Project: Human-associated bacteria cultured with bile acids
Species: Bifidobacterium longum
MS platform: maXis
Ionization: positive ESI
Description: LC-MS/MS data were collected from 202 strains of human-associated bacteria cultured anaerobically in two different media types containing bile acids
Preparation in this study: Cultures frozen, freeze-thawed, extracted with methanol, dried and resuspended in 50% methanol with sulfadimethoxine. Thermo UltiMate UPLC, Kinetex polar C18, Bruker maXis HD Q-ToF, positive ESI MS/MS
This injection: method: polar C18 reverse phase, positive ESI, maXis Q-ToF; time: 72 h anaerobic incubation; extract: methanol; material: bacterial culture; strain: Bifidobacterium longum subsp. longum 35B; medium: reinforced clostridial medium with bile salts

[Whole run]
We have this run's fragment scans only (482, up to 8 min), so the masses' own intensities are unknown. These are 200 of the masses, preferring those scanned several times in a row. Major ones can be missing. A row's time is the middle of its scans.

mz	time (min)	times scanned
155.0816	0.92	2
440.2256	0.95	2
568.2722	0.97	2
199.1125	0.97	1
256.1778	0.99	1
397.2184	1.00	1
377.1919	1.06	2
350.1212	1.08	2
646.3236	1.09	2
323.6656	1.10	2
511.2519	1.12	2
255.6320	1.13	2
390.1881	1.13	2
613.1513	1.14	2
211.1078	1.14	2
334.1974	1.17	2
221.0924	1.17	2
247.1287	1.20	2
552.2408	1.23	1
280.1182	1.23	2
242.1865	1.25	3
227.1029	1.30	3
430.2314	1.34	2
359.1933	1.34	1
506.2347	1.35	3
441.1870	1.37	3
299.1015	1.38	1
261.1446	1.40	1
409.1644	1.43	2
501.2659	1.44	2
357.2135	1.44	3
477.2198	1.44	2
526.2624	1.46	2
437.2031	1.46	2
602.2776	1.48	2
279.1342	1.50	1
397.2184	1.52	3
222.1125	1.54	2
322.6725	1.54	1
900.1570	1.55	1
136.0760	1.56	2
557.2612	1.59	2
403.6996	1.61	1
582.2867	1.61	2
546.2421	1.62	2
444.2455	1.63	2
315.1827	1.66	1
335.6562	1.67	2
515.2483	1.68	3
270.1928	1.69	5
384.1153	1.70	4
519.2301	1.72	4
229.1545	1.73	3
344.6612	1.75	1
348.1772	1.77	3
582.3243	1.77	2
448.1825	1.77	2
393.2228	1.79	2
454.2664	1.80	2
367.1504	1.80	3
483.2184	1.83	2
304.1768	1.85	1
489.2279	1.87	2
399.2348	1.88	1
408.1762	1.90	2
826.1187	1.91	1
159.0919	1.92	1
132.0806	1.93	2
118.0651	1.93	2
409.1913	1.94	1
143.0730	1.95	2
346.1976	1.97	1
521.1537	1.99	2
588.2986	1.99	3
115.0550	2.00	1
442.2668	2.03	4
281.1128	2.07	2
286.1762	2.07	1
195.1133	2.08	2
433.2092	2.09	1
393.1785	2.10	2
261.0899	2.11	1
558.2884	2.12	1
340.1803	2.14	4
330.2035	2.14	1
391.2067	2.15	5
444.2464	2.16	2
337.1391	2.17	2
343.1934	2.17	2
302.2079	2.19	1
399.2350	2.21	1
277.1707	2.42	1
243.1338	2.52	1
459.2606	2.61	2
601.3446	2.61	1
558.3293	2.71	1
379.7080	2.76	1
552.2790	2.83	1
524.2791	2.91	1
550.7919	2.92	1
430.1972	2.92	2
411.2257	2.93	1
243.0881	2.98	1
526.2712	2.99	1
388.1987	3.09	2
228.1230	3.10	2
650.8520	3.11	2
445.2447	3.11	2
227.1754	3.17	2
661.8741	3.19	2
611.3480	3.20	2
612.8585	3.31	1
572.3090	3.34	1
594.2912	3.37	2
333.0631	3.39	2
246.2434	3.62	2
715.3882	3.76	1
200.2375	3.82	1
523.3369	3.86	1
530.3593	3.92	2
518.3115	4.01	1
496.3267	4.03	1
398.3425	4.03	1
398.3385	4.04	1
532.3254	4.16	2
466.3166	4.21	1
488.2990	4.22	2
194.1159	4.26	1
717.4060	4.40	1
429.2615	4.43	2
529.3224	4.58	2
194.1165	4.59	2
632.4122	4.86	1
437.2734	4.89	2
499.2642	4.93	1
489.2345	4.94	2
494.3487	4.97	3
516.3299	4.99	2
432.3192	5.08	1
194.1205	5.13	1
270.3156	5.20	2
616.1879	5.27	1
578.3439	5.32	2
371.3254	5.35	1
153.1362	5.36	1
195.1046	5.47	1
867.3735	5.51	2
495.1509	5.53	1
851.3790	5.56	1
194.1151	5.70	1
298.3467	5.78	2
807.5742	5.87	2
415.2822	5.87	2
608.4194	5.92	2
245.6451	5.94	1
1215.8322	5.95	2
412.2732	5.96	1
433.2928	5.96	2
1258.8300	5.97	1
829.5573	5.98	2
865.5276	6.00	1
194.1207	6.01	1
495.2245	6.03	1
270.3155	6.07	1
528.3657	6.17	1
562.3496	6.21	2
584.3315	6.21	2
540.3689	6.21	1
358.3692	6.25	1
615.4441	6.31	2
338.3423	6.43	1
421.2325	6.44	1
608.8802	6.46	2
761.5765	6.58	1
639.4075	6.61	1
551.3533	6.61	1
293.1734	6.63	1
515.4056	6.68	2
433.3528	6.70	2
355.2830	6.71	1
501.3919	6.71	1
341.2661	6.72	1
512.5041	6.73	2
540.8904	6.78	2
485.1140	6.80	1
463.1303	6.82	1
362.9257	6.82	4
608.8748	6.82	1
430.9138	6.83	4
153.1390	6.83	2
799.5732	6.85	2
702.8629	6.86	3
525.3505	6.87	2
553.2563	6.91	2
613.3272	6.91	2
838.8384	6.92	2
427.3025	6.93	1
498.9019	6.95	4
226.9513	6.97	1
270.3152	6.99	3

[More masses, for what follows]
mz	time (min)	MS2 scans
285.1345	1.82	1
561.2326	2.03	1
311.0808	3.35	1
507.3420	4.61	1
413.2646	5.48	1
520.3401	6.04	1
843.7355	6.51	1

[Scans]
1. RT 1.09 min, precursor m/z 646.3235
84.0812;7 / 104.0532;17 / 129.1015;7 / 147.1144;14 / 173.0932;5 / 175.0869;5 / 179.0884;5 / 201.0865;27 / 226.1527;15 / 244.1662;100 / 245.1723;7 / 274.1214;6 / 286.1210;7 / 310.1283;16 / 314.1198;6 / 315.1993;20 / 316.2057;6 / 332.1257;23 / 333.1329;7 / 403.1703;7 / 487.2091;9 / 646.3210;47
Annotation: [M+H]+ of C27H47N7O9S; a weak lead is CSCCC(NC(=O)C(C)NC(=O)C(N)CCC(=O)O)C(=O)NC(C)C(=O)N1CCCC1C(=O)NC(CCCCN)C(=O)O or something close to it.
Peaks:
  m/z 84.0812 C5H10N+
  m/z 104.0532 C4H10NS+
  m/z 129.1015 C6H13N2O+
  m/z 175.0869 C10H11N2O+
  m/z 201.0865 C8H13N2O4+
  m/z 226.1527 C9H18N6O+•
  m/z 244.1662 C11H22N3O3+
  m/z 403.1703 C17H27N2O9+
  m/z 487.2091 C22H35N2O8S+
  m/z 646.3210 C27H48N7O9S+ (precursor)

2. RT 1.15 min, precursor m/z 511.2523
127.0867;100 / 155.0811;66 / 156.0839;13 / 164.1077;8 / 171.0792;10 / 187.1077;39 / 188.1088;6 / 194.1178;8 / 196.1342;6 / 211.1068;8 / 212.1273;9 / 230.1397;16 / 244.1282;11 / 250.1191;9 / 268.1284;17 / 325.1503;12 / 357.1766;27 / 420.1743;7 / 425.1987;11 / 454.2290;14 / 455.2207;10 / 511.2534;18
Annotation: [M+H]+ of C22H34N6O8; a weak lead is CC(NC(=O)C1CCCN1C(=O)CNC(=O)C1CC(O)CN1C(=O)C1CCCN1C(=O)CN)C(=O)O or something close to it.
Peaks:
  m/z 127.0867 C6H11N2O+
  m/z 155.0811 C7H11N2O2+
  m/z 164.1077 C10H14NO+
  m/z 171.0792 C10H9N3+•
  m/z 187.1077 C8H15N2O3+
  m/z 194.1178 C11H16NO2+
  m/z 196.1342 C11H18NO2+
  m/z 211.1068 C10H15N2O3+
  m/z 212.1273 C11H18NO3+
  m/z 244.1282 C10H18N3O4+
  m/z 250.1191 C12H16N3O3+
  m/z 268.1284 C12H18N3O4+
  m/z 325.1503 C14H21N4O5+
  m/z 357.1766 C15H25N4O6+
  m/z 454.2290 C20H32N5O7+
  m/z 511.2534 C22H35N6O8+ (precursor)

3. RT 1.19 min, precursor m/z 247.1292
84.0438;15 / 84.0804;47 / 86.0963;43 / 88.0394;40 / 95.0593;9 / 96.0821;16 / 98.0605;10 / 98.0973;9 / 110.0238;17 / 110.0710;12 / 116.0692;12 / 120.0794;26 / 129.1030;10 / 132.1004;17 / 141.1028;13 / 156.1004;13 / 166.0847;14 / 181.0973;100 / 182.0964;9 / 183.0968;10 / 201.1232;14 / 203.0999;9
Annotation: [M+H]+ of C10H18N2O5; probably aspartylleucine, CC(C)CC(NC(=O)C(N)CC(=O)O)C(=O)O or a near isomer.
Structure candidates for C10H18N2O5 [M+H]+, most likely first:
  aspartylleucine, CC(C)CC(NC(=O)C(N)CC(=O)O)C(=O)O (35%)
  Asp-Ile, CCC(C)C(NC(=O)C(N)CC(=O)O)C(=O)O (4%)
  none of these (61%)
Peaks:
  m/z 84.0438 C4H6NO+
  m/z 84.0804 C5H10N+
  m/z 86.0963 C5H12N+
  m/z 88.0394 C3H6NO2+
  m/z 95.0593 C5H7N2+
  m/z 98.0605 C5H8NO+
  m/z 98.0973 C6H12N+
  m/z 110.0238 C5H4NO2+
  m/z 129.1030 C6H13N2O+
  m/z 141.1028 C7H13N2O+
  m/z 181.0973 C9H13N2O2+
  m/z 183.0968 C5H15N2O5+
  m/z 201.1232 C9H17N2O3+

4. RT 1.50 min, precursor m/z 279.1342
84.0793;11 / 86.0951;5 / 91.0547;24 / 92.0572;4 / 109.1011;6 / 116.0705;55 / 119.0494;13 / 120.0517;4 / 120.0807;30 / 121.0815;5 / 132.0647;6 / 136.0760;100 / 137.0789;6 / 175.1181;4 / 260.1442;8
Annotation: Tentative: tyrosyl-proline (C14H18N2O4, [M+H]+), C1(C(=O)O)CCCN1C(=O)C(N)Cc1ccc(O)cc1, or a close isomer.
Peaks:
  m/z 91.0547 C7H7+
  m/z 116.0705 C5H10NO2+
  m/z 119.0494 C8H7O+
  m/z 120.0807 C8H10N+
  m/z 132.0647 C5H10NO3+
  m/z 136.0760 C8H10NO+

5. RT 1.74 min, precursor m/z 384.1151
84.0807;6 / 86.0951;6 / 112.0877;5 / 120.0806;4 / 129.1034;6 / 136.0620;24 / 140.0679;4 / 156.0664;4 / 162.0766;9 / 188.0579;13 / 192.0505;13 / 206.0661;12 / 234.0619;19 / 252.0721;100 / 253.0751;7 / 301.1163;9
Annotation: Formula C14H17N5O8, ion [M+H]+. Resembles S-N6-succinyladenosine (O=C(O)CC(Nc1ncnc2c1ncn2C1OC(CO)C(O)C1O)C(=O)O) but not peak for peak; possibly an isomer.
Peaks:
  m/z 136.0620 C5H6N5+
  m/z 188.0579 C10H8N2O2+•
  m/z 252.0721 C9H10N5O4+

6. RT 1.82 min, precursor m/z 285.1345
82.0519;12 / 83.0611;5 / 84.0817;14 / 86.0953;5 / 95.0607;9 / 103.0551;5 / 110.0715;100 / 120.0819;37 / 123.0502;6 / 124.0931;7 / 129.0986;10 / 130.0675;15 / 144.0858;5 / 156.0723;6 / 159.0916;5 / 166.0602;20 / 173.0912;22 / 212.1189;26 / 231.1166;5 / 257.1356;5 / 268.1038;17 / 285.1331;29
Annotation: [M+H]+ of C15H16N4O2; a weak lead is CYCLO(-HIS-PHE), O=C1NC(Cc2cnc[nH]2)C(=O)NC1Cc1ccccc1 or something close to it.
Peaks:
  m/z 83.0611 C4H7N2+
  m/z 84.0817 C5H10N+
  m/z 95.0607 C5H7N2+
  m/z 103.0551 C8H7+
  m/z 110.0715 C5H8N3+
  m/z 159.0916 C10H11N2+
  m/z 166.0602 C7H8N3O2+
  m/z 212.1189 C13H14N3+
  m/z 285.1331 C15H17N4O2+ (precursor)

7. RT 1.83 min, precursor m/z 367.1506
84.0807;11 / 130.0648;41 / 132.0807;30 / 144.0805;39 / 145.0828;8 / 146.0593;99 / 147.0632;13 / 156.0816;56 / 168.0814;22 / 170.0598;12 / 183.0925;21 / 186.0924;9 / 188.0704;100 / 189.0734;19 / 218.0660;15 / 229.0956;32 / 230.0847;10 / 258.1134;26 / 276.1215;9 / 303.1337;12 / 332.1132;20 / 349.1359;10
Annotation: [M+H]+ of C17H22N2O7. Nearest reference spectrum 1-beta-D-Glucopyranosyl-L-tryptophan, NC(Cc1cn(C2OC(CO)C(O)C(O)C2O)c2ccccc12)C(=O)O; the fit is partial, so an isomer is as likely.
Peaks:
  m/z 130.0648 C9H8N+
  m/z 132.0807 C9H10N+
  m/z 144.0805 C10H10N+
  m/z 146.0593 C9H8NO+
  m/z 156.0816 C11H10N+
  m/z 168.0814 C12H10N+
  m/z 170.0598 C11H8NO+
  m/z 183.0925 C12H11N2+
  m/z 186.0924 C12H12NO+
  m/z 188.0704 C11H10NO2+
  m/z 218.0660 C8H12NO6+
  m/z 229.0956 C10H15NO5+•
  m/z 258.1134 C15H16NO3+
  m/z 276.1215 C15H18NO4+
  m/z 303.1337 C16H19N2O4+
  m/z 332.1132 C17H18NO6+

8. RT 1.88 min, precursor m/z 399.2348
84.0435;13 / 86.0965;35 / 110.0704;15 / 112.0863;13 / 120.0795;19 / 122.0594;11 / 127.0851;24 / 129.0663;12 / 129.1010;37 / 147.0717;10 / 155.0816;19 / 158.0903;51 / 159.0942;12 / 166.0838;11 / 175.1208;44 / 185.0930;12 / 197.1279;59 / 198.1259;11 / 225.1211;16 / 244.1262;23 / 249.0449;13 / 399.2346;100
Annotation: [M+H]+ of C17H30N6O5; a weak lead is Pyroglutamylisoleucylarginine, CCC(C)C(NC(=O)C1CCC(=O)N1)C(=O)NC(CCCN=C(N)N)C(=O)O or something close to it. This scan alone may not settle the call.
Structure candidates for C17H30N6O5 [M+H]+, most likely first:
  Pyroglutamylisoleucylarginine, CCC(C)C(NC(=O)C1CCC(=O)N1)C(=O)NC(CCCN=C(N)N)C(=O)O (11%)
  CC(C)CC(NC(=O)C1CCC(=O)N1)C(=O)NC(CCCN=C(N)N)C(=O)O (6%)
  none of these (83%)
Peaks:
  m/z 84.0435 C4H6NO+
  m/z 86.0965 C5H12N+
  m/z 110.0704 C5H8N3+
  m/z 112.0863 C5H10N3+
  m/z 122.0594 C7H8NO+
  m/z 129.0663 C5H9N2O2+
  m/z 155.0816 C7H11N2O2+
  m/z 185.0930 C8H13N2O3+
  m/z 197.1279 C10H17N2O2+
  m/z 225.1211 C9H15N5O2+•
  m/z 399.2346 C17H31N6O5+ (precursor)

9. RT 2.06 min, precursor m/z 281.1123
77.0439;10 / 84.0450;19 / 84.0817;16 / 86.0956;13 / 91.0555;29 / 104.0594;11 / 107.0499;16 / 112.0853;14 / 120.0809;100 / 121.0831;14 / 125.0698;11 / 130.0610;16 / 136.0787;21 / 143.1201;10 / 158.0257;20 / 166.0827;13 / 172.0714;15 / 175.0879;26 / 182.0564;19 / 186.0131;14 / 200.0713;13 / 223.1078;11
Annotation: [M+H]+ of C13H16N2O5; a weak lead is Asp-Phe, NC(CC(=O)O)C(=O)NC(Cc1ccccc1)C(=O)O or something close to it.

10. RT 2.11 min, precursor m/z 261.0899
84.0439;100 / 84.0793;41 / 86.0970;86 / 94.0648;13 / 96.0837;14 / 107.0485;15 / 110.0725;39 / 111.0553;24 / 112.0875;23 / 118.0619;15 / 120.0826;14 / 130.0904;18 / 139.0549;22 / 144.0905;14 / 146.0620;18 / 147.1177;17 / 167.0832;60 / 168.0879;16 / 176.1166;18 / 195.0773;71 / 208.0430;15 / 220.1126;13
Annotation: [M+H]+ of C10H16N2O4S; a weak lead is PyroGlu-Met, CSCCC(NC(=O)C1CCC(=O)N1)C(=O)O or something close to it. This scan alone may not settle the call.
Structure candidates for C10H16N2O4S [M+H]+, most likely first:
  PyroGlu-Met, CSCCC(NC(=O)C1CCC(=O)N1)C(=O)O (11%)
  none of these (89%)
Peaks:
  m/z 84.0439 C4H6NO+
  m/z 86.0970 C5H12N+
  m/z 94.0648 C6H8N+
  m/z 107.0485 C7H7O+
  m/z 111.0553 C5H7N2O+
  m/z 195.0773 C9H11N2O3+
  m/z 208.0430 C10H10NO2S+

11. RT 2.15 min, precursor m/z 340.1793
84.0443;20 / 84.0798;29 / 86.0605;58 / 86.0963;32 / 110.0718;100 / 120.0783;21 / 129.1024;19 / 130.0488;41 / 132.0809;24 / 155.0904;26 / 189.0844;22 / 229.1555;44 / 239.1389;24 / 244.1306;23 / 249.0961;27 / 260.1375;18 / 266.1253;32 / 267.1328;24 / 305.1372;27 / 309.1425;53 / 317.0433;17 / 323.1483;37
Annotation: [M+H]+ of C18H21N5O2; probably Alogliptin, Cn1c(=O)cc(N2CCCC(N)C2)n(Cc2ccccc2C#N)c1=O or a near isomer. This scan alone may not settle the call.
Structure candidates for C18H21N5O2 [M+H]+, most likely first:
  Alogliptin, Cn1c(=O)cc(N2CCCC(N)C2)n(Cc2ccccc2C#N)c1=O (40%)
  none of these (60%)
Peaks:
  m/z 84.0443 C4H6NO+
  m/z 84.0798 C5H10N+
  m/z 86.0605 C4H8NO+
  m/z 86.0963 C5H12N+
  m/z 110.0718 C5H8N3+
  m/z 129.1024 C6H13N2O+
  m/z 132.0809 C9H10N+
  m/z 239.1389 C10H17N5O2+•
  m/z 244.1306 C13H16N4O+•
  m/z 323.1483 C18H19N4O2+

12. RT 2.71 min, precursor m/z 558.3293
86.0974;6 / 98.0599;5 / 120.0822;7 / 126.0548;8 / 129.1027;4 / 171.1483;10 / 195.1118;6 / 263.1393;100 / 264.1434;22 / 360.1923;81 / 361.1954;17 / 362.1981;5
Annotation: [M+H]+ of C29H43N5O6; probably CC(C)C(N)C(=O)NC(C(=O)N1CCCC1C(=O)N1CCCC1C(=O)NC(Cc1ccccc1)C(=O)O)C(C)C or a near isomer.
Peaks:
  m/z 98.0599 C5H8NO+
  m/z 126.0548 C6H8NO2+
  m/z 129.1027 C6H13N2O+
  m/z 171.1483 C9H19N2O+
  m/z 195.1118 C10H15N2O2+
  m/z 263.1393 C14H19N2O3+
  m/z 360.1923 C19H26N3O4+

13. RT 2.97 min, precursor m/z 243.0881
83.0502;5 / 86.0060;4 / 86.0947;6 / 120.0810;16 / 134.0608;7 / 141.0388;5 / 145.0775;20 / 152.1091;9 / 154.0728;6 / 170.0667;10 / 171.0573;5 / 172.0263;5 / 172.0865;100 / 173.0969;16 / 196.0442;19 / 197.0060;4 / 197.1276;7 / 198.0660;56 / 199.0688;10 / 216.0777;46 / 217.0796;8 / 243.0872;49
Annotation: [M+H]+ of C12H10N4O2; best candidate, uncertain: lumichrome, Cc1cc2nc3[nH]c(=O)[nH]c(=O)c3nc2cc1C. This scan alone may not settle the call.
Structure candidates for C12H10N4O2 [M+H]+, most likely first:
  lumichrome, Cc1cc2nc3[nH]c(=O)[nH]c(=O)c3nc2cc1C (52%)
  none of these (48%)
Peaks:
  m/z 134.0608 C8H8NO+
  m/z 172.0865 C10H10N3+
  m/z 198.0660 C11H8N3O+
  m/z 216.0777 C11H10N3O2+
  m/z 243.0872 C12H11N4O2+ (precursor)

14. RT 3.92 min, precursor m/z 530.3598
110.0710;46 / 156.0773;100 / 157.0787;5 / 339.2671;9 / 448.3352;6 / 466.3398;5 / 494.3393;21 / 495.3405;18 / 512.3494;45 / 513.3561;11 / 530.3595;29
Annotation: [M+H]+ of C30H47N3O5; probably His-DCA, CC(CCC(=O)NC(Cc1cnc[nH]1)C(=O)O)C1CCC2C3CCC4CC(O)CCC4(C)C3CC(O)C12C or a near isomer.
Peaks:
  m/z 110.0710 C5H8N3+
  m/z 156.0773 C6H10N3O2+
  m/z 339.2671 C24H35O+
  m/z 494.3393 C30H44N3O3+
  m/z 512.3494 C30H46N3O4+
  m/z 513.3561 C30H47N3O4+•
  m/z 530.3595 C30H48N3O5+ (precursor)

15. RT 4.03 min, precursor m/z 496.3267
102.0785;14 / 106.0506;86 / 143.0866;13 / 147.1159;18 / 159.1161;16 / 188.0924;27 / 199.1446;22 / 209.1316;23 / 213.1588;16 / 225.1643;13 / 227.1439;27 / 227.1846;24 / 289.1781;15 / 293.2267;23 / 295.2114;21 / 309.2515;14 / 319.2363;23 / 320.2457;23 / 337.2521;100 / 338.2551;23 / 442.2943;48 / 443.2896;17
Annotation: [M+H]+ of C27H45NO7; a weak lead is Ser-CA, CC(CCC(=O)NC(CO)C(=O)O)C1CCC2C3C(O)CC4CC(O)CCC4(C)C3CC(O)C12C or something close to it.
Structure candidates for C27H45NO7 [M+H]+, most likely first:
  Ser-CA, CC(CCC(=O)NC(CO)C(=O)O)C1CCC2C3C(O)CC4CC(O)CCC4(C)C3CC(O)C12C (21%)
  none of these (79%)
Peaks:
  m/z 106.0506 C3H8NO3+
  m/z 147.1159 C11H15+
  m/z 159.1161 C12H15+
  m/z 188.0924 C8H14NO4+
  m/z 209.1316 C16H17+
  m/z 225.1643 C17H21+
  m/z 227.1439 C16H19O+
  m/z 289.1781 C18H25O3+
  m/z 295.2114 C14H31O6+
  m/z 337.2521 C24H33O+
  m/z 442.2943 C27H40NO4+
  m/z 443.2896 C23H41NO7+•

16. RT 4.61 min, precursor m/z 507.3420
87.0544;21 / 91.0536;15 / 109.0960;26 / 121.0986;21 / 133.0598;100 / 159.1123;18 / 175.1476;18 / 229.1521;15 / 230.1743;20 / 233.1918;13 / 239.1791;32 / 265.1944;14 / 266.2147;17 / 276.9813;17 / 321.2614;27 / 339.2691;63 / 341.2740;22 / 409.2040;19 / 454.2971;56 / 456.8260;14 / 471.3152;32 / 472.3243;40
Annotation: [M+H]+ of C28H46N2O6; a weak lead is Asn-UDCA, CC(CCC(=O)NC(CC(N)=O)C(=O)O)C1CCC2C3C(O)CC4CC(O)CCC4(C)C3CCC12C or something close to it.

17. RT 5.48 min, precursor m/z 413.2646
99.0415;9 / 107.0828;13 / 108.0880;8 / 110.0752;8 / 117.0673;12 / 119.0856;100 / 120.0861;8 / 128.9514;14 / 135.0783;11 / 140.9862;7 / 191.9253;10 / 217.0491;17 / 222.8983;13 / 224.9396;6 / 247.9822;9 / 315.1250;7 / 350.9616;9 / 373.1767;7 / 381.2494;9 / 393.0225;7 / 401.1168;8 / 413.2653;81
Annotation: [M+Na]+ of C24H38O4; a weak lead is 7alpha-hydroxy-3-oxo-5beta-cholan-24-oate, CC(CCC(=O)O)C1CCC2C3C(O)CC4CC(=O)CCC4(C)C3CCC12C or something close to it. This scan alone may not settle the call.
Structure candidates for C24H38O4 [M+Na]+, most likely first:
  7alpha-hydroxy-3-oxo-5beta-cholan-24-oate, CC(CCC(=O)O)C1CCC2C3C(O)CC4CC(=O)CCC4(C)C3CCC12C (19%)
  CC(CCC(=O)O)C1CCC2C3CC(=O)C4CC(O)CCC4(C)C3CCC12C (12%)
  Apocholic acid, CC(CCC(=O)O)C1CCC2=C3CCC4CC(O)CCC4(C)C3CC(O)C21C (10%)
  3beta-Hydroxy-11-oxo-5beta-cholan-24-oic Acid, CC(CCC(=O)O)C1CCC2C3CCC4CC(O)CCC4(C)C3C(=O)CC12C (5%)
  none of these (54%)
Peaks:
  m/z 99.0415 C3H8NaO2+
  m/z 119.0856 C9H11+
  m/z 135.0783 C7H12NaO+
  m/z 413.2653 C24H38NaO4+ (precursor)

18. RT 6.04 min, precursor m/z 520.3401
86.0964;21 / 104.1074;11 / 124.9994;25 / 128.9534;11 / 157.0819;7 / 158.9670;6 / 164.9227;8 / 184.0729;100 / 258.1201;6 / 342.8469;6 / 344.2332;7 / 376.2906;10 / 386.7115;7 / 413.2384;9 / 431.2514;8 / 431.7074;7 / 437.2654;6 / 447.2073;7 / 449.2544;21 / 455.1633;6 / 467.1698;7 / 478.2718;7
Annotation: LPC 18:2, C26H50NO7P, [M+H]+; lysophosphatidylcholine by its class-specific fragments.
Peaks:
  m/z 86.0964 C5H12N+
  m/z 104.1074 C5H14NO+
  m/z 124.9994 C2H6O4P+
  m/z 184.0729 C5H15NO4P+
  m/z 344.2332 C18H35NO3P+
  m/z 437.2654 C21H42O7P+

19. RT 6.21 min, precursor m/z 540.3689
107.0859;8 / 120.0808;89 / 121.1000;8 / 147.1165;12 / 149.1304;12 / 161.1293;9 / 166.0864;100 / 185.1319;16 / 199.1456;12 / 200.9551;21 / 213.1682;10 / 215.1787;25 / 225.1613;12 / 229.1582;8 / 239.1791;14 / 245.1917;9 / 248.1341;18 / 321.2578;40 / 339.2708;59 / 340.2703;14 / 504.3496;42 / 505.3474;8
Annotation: C33H49NO5, seen as [M+H]+. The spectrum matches Phe-DCA, CC(CCC(=O)NC(Cc1ccccc1)C(=O)O)C1CCC2C3CCC4CC(O)CCC4(C)C3CC(O)C12C (MSI level 2). Ambiguous: Phenylalanine conjugated chenodeoxycholic acid (CC(CCC(=O)NC(Cc1ccccc1)C(=O)O)C1CCC2C3C(O)CC4CC(O)CCC4(C)C3CCC12C) fits too.
Peaks:
  m/z 107.0859 C8H11+
  m/z 120.0808 C8H10N+
  m/z 147.1165 C11H15+
  m/z 166.0864 C9H12NO2+
  m/z 185.1319 C14H17+
  m/z 215.1787 C16H23+
  m/z 229.1582 C16H21O+
  m/z 239.1791 C18H23+
  m/z 321.2578 C24H33+
  m/z 504.3496 C33H46NO3+

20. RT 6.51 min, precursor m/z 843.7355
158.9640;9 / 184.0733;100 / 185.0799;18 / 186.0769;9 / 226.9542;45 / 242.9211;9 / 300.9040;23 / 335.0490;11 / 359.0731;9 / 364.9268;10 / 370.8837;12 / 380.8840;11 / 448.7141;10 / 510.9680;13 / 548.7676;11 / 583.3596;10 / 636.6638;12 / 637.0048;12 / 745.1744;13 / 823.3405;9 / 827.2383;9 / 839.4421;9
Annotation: sphingomyelin; SM 44:1;O2; C49H99N2O6P; [M+H]+.
Peaks:
  m/z 184.0733 C5H15NO4P+
  m/z 636.6638 C42H86NO2+

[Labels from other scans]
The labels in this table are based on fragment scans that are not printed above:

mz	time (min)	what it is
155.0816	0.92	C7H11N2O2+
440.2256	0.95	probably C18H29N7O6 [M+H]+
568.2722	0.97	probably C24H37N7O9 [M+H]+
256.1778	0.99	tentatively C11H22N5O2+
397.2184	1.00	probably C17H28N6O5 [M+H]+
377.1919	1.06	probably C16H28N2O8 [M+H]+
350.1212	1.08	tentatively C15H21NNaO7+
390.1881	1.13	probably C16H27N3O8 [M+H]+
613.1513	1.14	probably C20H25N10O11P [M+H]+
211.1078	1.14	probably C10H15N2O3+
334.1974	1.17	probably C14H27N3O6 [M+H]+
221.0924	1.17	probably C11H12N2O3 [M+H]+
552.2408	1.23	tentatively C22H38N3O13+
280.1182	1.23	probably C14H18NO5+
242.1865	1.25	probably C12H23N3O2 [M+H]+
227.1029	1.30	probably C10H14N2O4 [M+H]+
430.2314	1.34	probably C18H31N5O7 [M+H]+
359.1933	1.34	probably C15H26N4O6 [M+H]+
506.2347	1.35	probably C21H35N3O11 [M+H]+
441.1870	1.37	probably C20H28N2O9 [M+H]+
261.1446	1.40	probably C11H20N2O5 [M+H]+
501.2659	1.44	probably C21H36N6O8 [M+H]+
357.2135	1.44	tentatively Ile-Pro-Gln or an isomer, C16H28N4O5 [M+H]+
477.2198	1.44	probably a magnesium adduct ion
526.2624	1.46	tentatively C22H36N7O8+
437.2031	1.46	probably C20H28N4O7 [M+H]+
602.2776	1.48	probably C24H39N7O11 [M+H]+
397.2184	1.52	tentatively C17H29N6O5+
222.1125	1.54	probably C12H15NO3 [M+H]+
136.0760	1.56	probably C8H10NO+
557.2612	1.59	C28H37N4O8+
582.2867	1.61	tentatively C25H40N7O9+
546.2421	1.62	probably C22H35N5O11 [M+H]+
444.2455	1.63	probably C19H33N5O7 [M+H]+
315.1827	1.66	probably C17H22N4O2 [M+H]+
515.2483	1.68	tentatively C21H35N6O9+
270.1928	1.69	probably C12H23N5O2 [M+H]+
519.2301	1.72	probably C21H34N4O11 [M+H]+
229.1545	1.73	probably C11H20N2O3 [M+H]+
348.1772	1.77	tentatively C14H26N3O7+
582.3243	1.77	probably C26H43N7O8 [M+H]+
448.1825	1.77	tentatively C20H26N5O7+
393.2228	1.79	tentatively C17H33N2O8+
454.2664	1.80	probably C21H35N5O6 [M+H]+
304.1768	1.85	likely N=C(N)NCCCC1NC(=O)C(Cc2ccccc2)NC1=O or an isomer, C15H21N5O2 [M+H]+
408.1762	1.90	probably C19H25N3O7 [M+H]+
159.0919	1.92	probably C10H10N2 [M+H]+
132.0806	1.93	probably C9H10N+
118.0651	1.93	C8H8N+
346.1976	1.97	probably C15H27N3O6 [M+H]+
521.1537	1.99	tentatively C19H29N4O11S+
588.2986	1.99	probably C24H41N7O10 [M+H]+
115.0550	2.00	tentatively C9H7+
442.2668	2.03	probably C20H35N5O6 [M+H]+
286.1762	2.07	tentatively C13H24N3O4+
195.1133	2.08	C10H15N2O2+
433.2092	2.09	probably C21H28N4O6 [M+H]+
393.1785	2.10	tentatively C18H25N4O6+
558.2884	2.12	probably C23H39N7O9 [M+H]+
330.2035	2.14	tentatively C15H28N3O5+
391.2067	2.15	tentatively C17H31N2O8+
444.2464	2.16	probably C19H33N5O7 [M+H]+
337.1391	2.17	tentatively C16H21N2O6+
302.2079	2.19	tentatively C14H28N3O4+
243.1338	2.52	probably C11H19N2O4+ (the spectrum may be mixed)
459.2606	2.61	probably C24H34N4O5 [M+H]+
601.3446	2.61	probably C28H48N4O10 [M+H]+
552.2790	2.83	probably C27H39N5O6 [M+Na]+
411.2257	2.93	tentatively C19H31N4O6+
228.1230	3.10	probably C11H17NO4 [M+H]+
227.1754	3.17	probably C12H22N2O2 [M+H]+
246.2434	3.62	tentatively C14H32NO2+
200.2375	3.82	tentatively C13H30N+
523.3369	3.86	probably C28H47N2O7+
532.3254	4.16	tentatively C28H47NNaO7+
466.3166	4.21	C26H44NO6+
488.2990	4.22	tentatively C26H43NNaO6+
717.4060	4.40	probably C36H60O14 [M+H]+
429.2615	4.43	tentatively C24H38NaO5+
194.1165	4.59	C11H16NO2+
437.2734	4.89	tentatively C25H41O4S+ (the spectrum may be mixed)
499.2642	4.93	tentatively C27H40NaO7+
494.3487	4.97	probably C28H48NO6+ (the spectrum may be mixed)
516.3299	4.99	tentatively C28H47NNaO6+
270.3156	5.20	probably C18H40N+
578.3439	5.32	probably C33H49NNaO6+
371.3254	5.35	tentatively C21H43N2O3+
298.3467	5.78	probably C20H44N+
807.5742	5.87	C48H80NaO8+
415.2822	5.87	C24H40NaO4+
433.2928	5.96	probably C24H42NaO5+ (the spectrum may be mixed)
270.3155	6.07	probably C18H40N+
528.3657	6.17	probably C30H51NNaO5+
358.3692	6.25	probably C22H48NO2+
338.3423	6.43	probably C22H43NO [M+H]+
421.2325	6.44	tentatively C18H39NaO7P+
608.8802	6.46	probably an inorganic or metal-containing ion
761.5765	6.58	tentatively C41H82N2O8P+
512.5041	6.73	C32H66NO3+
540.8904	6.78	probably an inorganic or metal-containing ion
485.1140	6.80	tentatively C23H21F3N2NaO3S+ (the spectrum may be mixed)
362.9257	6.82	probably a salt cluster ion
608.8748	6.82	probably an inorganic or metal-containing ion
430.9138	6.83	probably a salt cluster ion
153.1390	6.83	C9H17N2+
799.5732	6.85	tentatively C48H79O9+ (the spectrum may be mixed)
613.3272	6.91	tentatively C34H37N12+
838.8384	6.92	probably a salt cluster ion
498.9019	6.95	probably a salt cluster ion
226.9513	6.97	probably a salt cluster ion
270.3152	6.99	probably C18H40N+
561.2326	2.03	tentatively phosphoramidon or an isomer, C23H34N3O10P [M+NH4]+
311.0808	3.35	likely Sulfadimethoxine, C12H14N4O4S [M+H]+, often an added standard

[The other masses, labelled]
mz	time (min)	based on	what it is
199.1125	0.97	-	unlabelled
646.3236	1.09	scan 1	tentatively CSCCC(NC(=O)C(C)NC(=O)C(N)CCC(=O)O)C(=O)NC(C)C(=O)N1CCCC1C(=O)NC(CCCCN)C(=O)O or an isomer, C27H47N7O9S [M+H]+
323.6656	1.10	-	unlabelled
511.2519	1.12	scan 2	tentatively CC(NC(=O)C1CCCN1C(=O)CNC(=O)C1CC(O)CN1C(=O)C1CCCN1C(=O)CN)C(=O)O or an isomer, C22H34N6O8 [M+H]+
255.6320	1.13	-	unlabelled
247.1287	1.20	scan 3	likely aspartylleucine or an isomer, C10H18N2O5 [M+H]+
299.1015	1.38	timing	probably [M+K]+ of the molecule that gives 261.1446 (C11H20N2O5)
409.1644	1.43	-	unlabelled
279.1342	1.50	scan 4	tentatively tyrosyl-proline or an isomer, C14H18N2O4 [M+H]+
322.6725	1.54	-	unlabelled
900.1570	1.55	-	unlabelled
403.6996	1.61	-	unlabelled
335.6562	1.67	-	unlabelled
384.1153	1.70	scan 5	tentatively S-N6-succinyladenosine or an isomer, C14H17N5O8 [M+H]+
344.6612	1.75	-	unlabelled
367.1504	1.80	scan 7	tentatively 1-beta-D-Glucopyranosyl-L-tryptophan or an isomer, C17H22N2O7 [M+H]+
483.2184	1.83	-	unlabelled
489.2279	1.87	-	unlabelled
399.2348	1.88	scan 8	tentatively Pyroglutamylisoleucylarginine or an isomer, C17H30N6O5 [M+H]+
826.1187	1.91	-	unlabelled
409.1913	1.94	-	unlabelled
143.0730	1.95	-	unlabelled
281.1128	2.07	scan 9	tentatively Asp-Phe or an isomer, C13H16N2O5 [M+H]+
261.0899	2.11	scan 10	tentatively PyroGlu-Met or an isomer, C10H16N2O4S [M+H]+
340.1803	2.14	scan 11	likely Alogliptin or an isomer, C18H21N5O2 [M+H]+
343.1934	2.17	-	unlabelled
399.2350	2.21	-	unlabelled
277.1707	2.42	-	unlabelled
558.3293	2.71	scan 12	likely CC(C)C(N)C(=O)NC(C(=O)N1CCCC1C(=O)N1CCCC1C(=O)NC(Cc1ccccc1)C(=O)O)C(C)C or an isomer, C29H43N5O6 [M+H]+
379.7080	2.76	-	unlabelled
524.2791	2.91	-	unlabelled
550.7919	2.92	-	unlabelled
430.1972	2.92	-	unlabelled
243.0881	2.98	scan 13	tentatively lumichrome, C12H10N4O2 [M+H]+
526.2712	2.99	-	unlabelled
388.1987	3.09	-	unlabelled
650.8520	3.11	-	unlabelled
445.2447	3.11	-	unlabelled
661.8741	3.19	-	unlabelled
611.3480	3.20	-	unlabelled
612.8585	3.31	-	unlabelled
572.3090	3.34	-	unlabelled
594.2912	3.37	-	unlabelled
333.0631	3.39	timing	probably [M+Na]+ of the molecule that gives 311.0808 (likely Sulfadimethoxine), often an added standard
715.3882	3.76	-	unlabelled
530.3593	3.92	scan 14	likely His-DCA or an isomer, C30H47N3O5 [M+H]+
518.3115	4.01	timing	probably [M+Na]+ of the molecule that gives 496.3267 (tentatively Ser-CA or an isomer)
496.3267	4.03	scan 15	tentatively Ser-CA or an isomer, C27H45NO7 [M+H]+
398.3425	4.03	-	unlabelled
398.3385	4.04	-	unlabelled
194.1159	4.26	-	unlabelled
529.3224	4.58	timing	probably [M+Na]+ of the molecule that gives 507.3420 (tentatively Asn-UDCA or an isomer)
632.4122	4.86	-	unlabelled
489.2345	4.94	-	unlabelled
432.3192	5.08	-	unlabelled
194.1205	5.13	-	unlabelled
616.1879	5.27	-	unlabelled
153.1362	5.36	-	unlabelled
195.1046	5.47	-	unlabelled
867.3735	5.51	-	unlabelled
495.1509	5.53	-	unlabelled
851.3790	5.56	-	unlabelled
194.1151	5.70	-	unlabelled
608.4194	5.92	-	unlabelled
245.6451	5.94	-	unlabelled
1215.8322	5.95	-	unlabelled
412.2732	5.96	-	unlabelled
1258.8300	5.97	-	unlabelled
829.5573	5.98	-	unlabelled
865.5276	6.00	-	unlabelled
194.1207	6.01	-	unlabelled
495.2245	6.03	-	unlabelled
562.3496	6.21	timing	probably [M+Na]+ of the molecule that gives 540.3689 (putatively Phe-DCA or an isomer)
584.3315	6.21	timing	probably [M+2Na-H]+ of the molecule that gives 540.3689 (putatively Phe-DCA or an isomer)
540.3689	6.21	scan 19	putatively Phe-DCA or an isomer, C33H49NO5 [M+H]+
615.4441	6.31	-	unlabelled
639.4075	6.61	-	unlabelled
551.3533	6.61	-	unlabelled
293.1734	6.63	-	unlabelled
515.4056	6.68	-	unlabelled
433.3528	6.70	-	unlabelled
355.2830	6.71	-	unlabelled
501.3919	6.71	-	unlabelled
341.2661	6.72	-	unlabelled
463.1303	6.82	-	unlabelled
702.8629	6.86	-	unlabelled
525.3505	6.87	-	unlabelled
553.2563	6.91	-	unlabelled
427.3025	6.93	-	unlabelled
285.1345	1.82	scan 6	tentatively CYCLO(-HIS-PHE) or an isomer, C15H16N4O2 [M+H]+
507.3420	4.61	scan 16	tentatively Asn-UDCA or an isomer, C28H46N2O6 [M+H]+
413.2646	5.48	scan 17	tentatively 7alpha-hydroxy-3-oxo-5beta-cholan-24-oate or an isomer, C24H38O4 [M+Na]+
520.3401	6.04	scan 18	LPC 18:2, C26H50NO7P [M+H]+
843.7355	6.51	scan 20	SM 44:1;O2, C49H99N2O6P [M+H]+

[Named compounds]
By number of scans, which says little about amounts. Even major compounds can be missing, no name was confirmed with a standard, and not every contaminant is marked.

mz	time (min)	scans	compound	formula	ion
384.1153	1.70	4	tentatively S-N6-succinyladenosine or an isomer	C14H17N5O8	[M+H]+
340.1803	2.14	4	likely Alogliptin or an isomer	C18H21N5O2	[M+H]+
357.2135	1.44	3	tentatively Ile-Pro-Gln or an isomer	C16H28N4O5	[M+H]+
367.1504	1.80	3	tentatively 1-beta-D-Glucopyranosyl-L-tryptophan or an isomer	C17H22N2O7	[M+H]+
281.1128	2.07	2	tentatively Asp-Phe or an isomer	C13H16N2O5	[M+H]+
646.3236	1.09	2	tentatively CSCCC(NC(=O)C(C)NC(=O)C(N)CCC(=O)O)C(=O)NC(C)C(=O)N1CCCC1C(=O)NC(CCCCN)C(=O)O or an isomer	C27H47N7O9S	[M+H]+
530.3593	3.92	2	likely His-DCA or an isomer	C30H47N3O5	[M+H]+
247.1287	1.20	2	likely aspartylleucine or an isomer	C10H18N2O5	[M+H]+
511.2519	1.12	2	tentatively CC(NC(=O)C1CCCN1C(=O)CNC(=O)C1CC(O)CN1C(=O)C1CCCN1C(=O)CN)C(=O)O or an isomer	C22H34N6O8	[M+H]+
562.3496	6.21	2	putatively Phe-DCA or an isomer	C33H49NO5	probably [M+Na]+
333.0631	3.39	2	likely Sulfadimethoxine, often an added standard	C12H14N4O4S	probably [M+Na]+
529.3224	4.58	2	tentatively Asn-UDCA or an isomer	C28H46N2O6	probably [M+Na]+
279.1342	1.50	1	tentatively tyrosyl-proline or an isomer	C14H18N2O4	[M+H]+
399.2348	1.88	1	tentatively Pyroglutamylisoleucylarginine or an isomer	C17H30N6O5	[M+H]+
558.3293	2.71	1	likely CC(C)C(N)C(=O)NC(C(=O)N1CCCC1C(=O)N1CCCC1C(=O)NC(Cc1ccccc1)C(=O)O)C(C)C or an isomer	C29H43N5O6	[M+H]+
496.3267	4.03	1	tentatively Ser-CA or an isomer	C27H45NO7	[M+H]+
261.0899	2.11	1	tentatively PyroGlu-Met or an isomer	C10H16N2O4S	[M+H]+
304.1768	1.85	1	likely N=C(N)NCCCC1NC(=O)C(Cc2ccccc2)NC1=O or an isomer	C15H21N5O2	[M+H]+
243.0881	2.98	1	tentatively lumichrome	C12H10N4O2	[M+H]+
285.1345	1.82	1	tentatively CYCLO(-HIS-PHE) or an isomer	C15H16N4O2	[M+H]+
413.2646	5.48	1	tentatively 7alpha-hydroxy-3-oxo-5beta-cholan-24-oate or an isomer	C24H38O4	[M+Na]+
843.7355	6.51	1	SM 44:1;O2	C49H99N2O6P	[M+H]+
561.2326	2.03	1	tentatively phosphoramidon or an isomer	C23H34N3O10P	[M+NH4]+
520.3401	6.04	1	LPC 18:2	C26H50NO7P	[M+H]+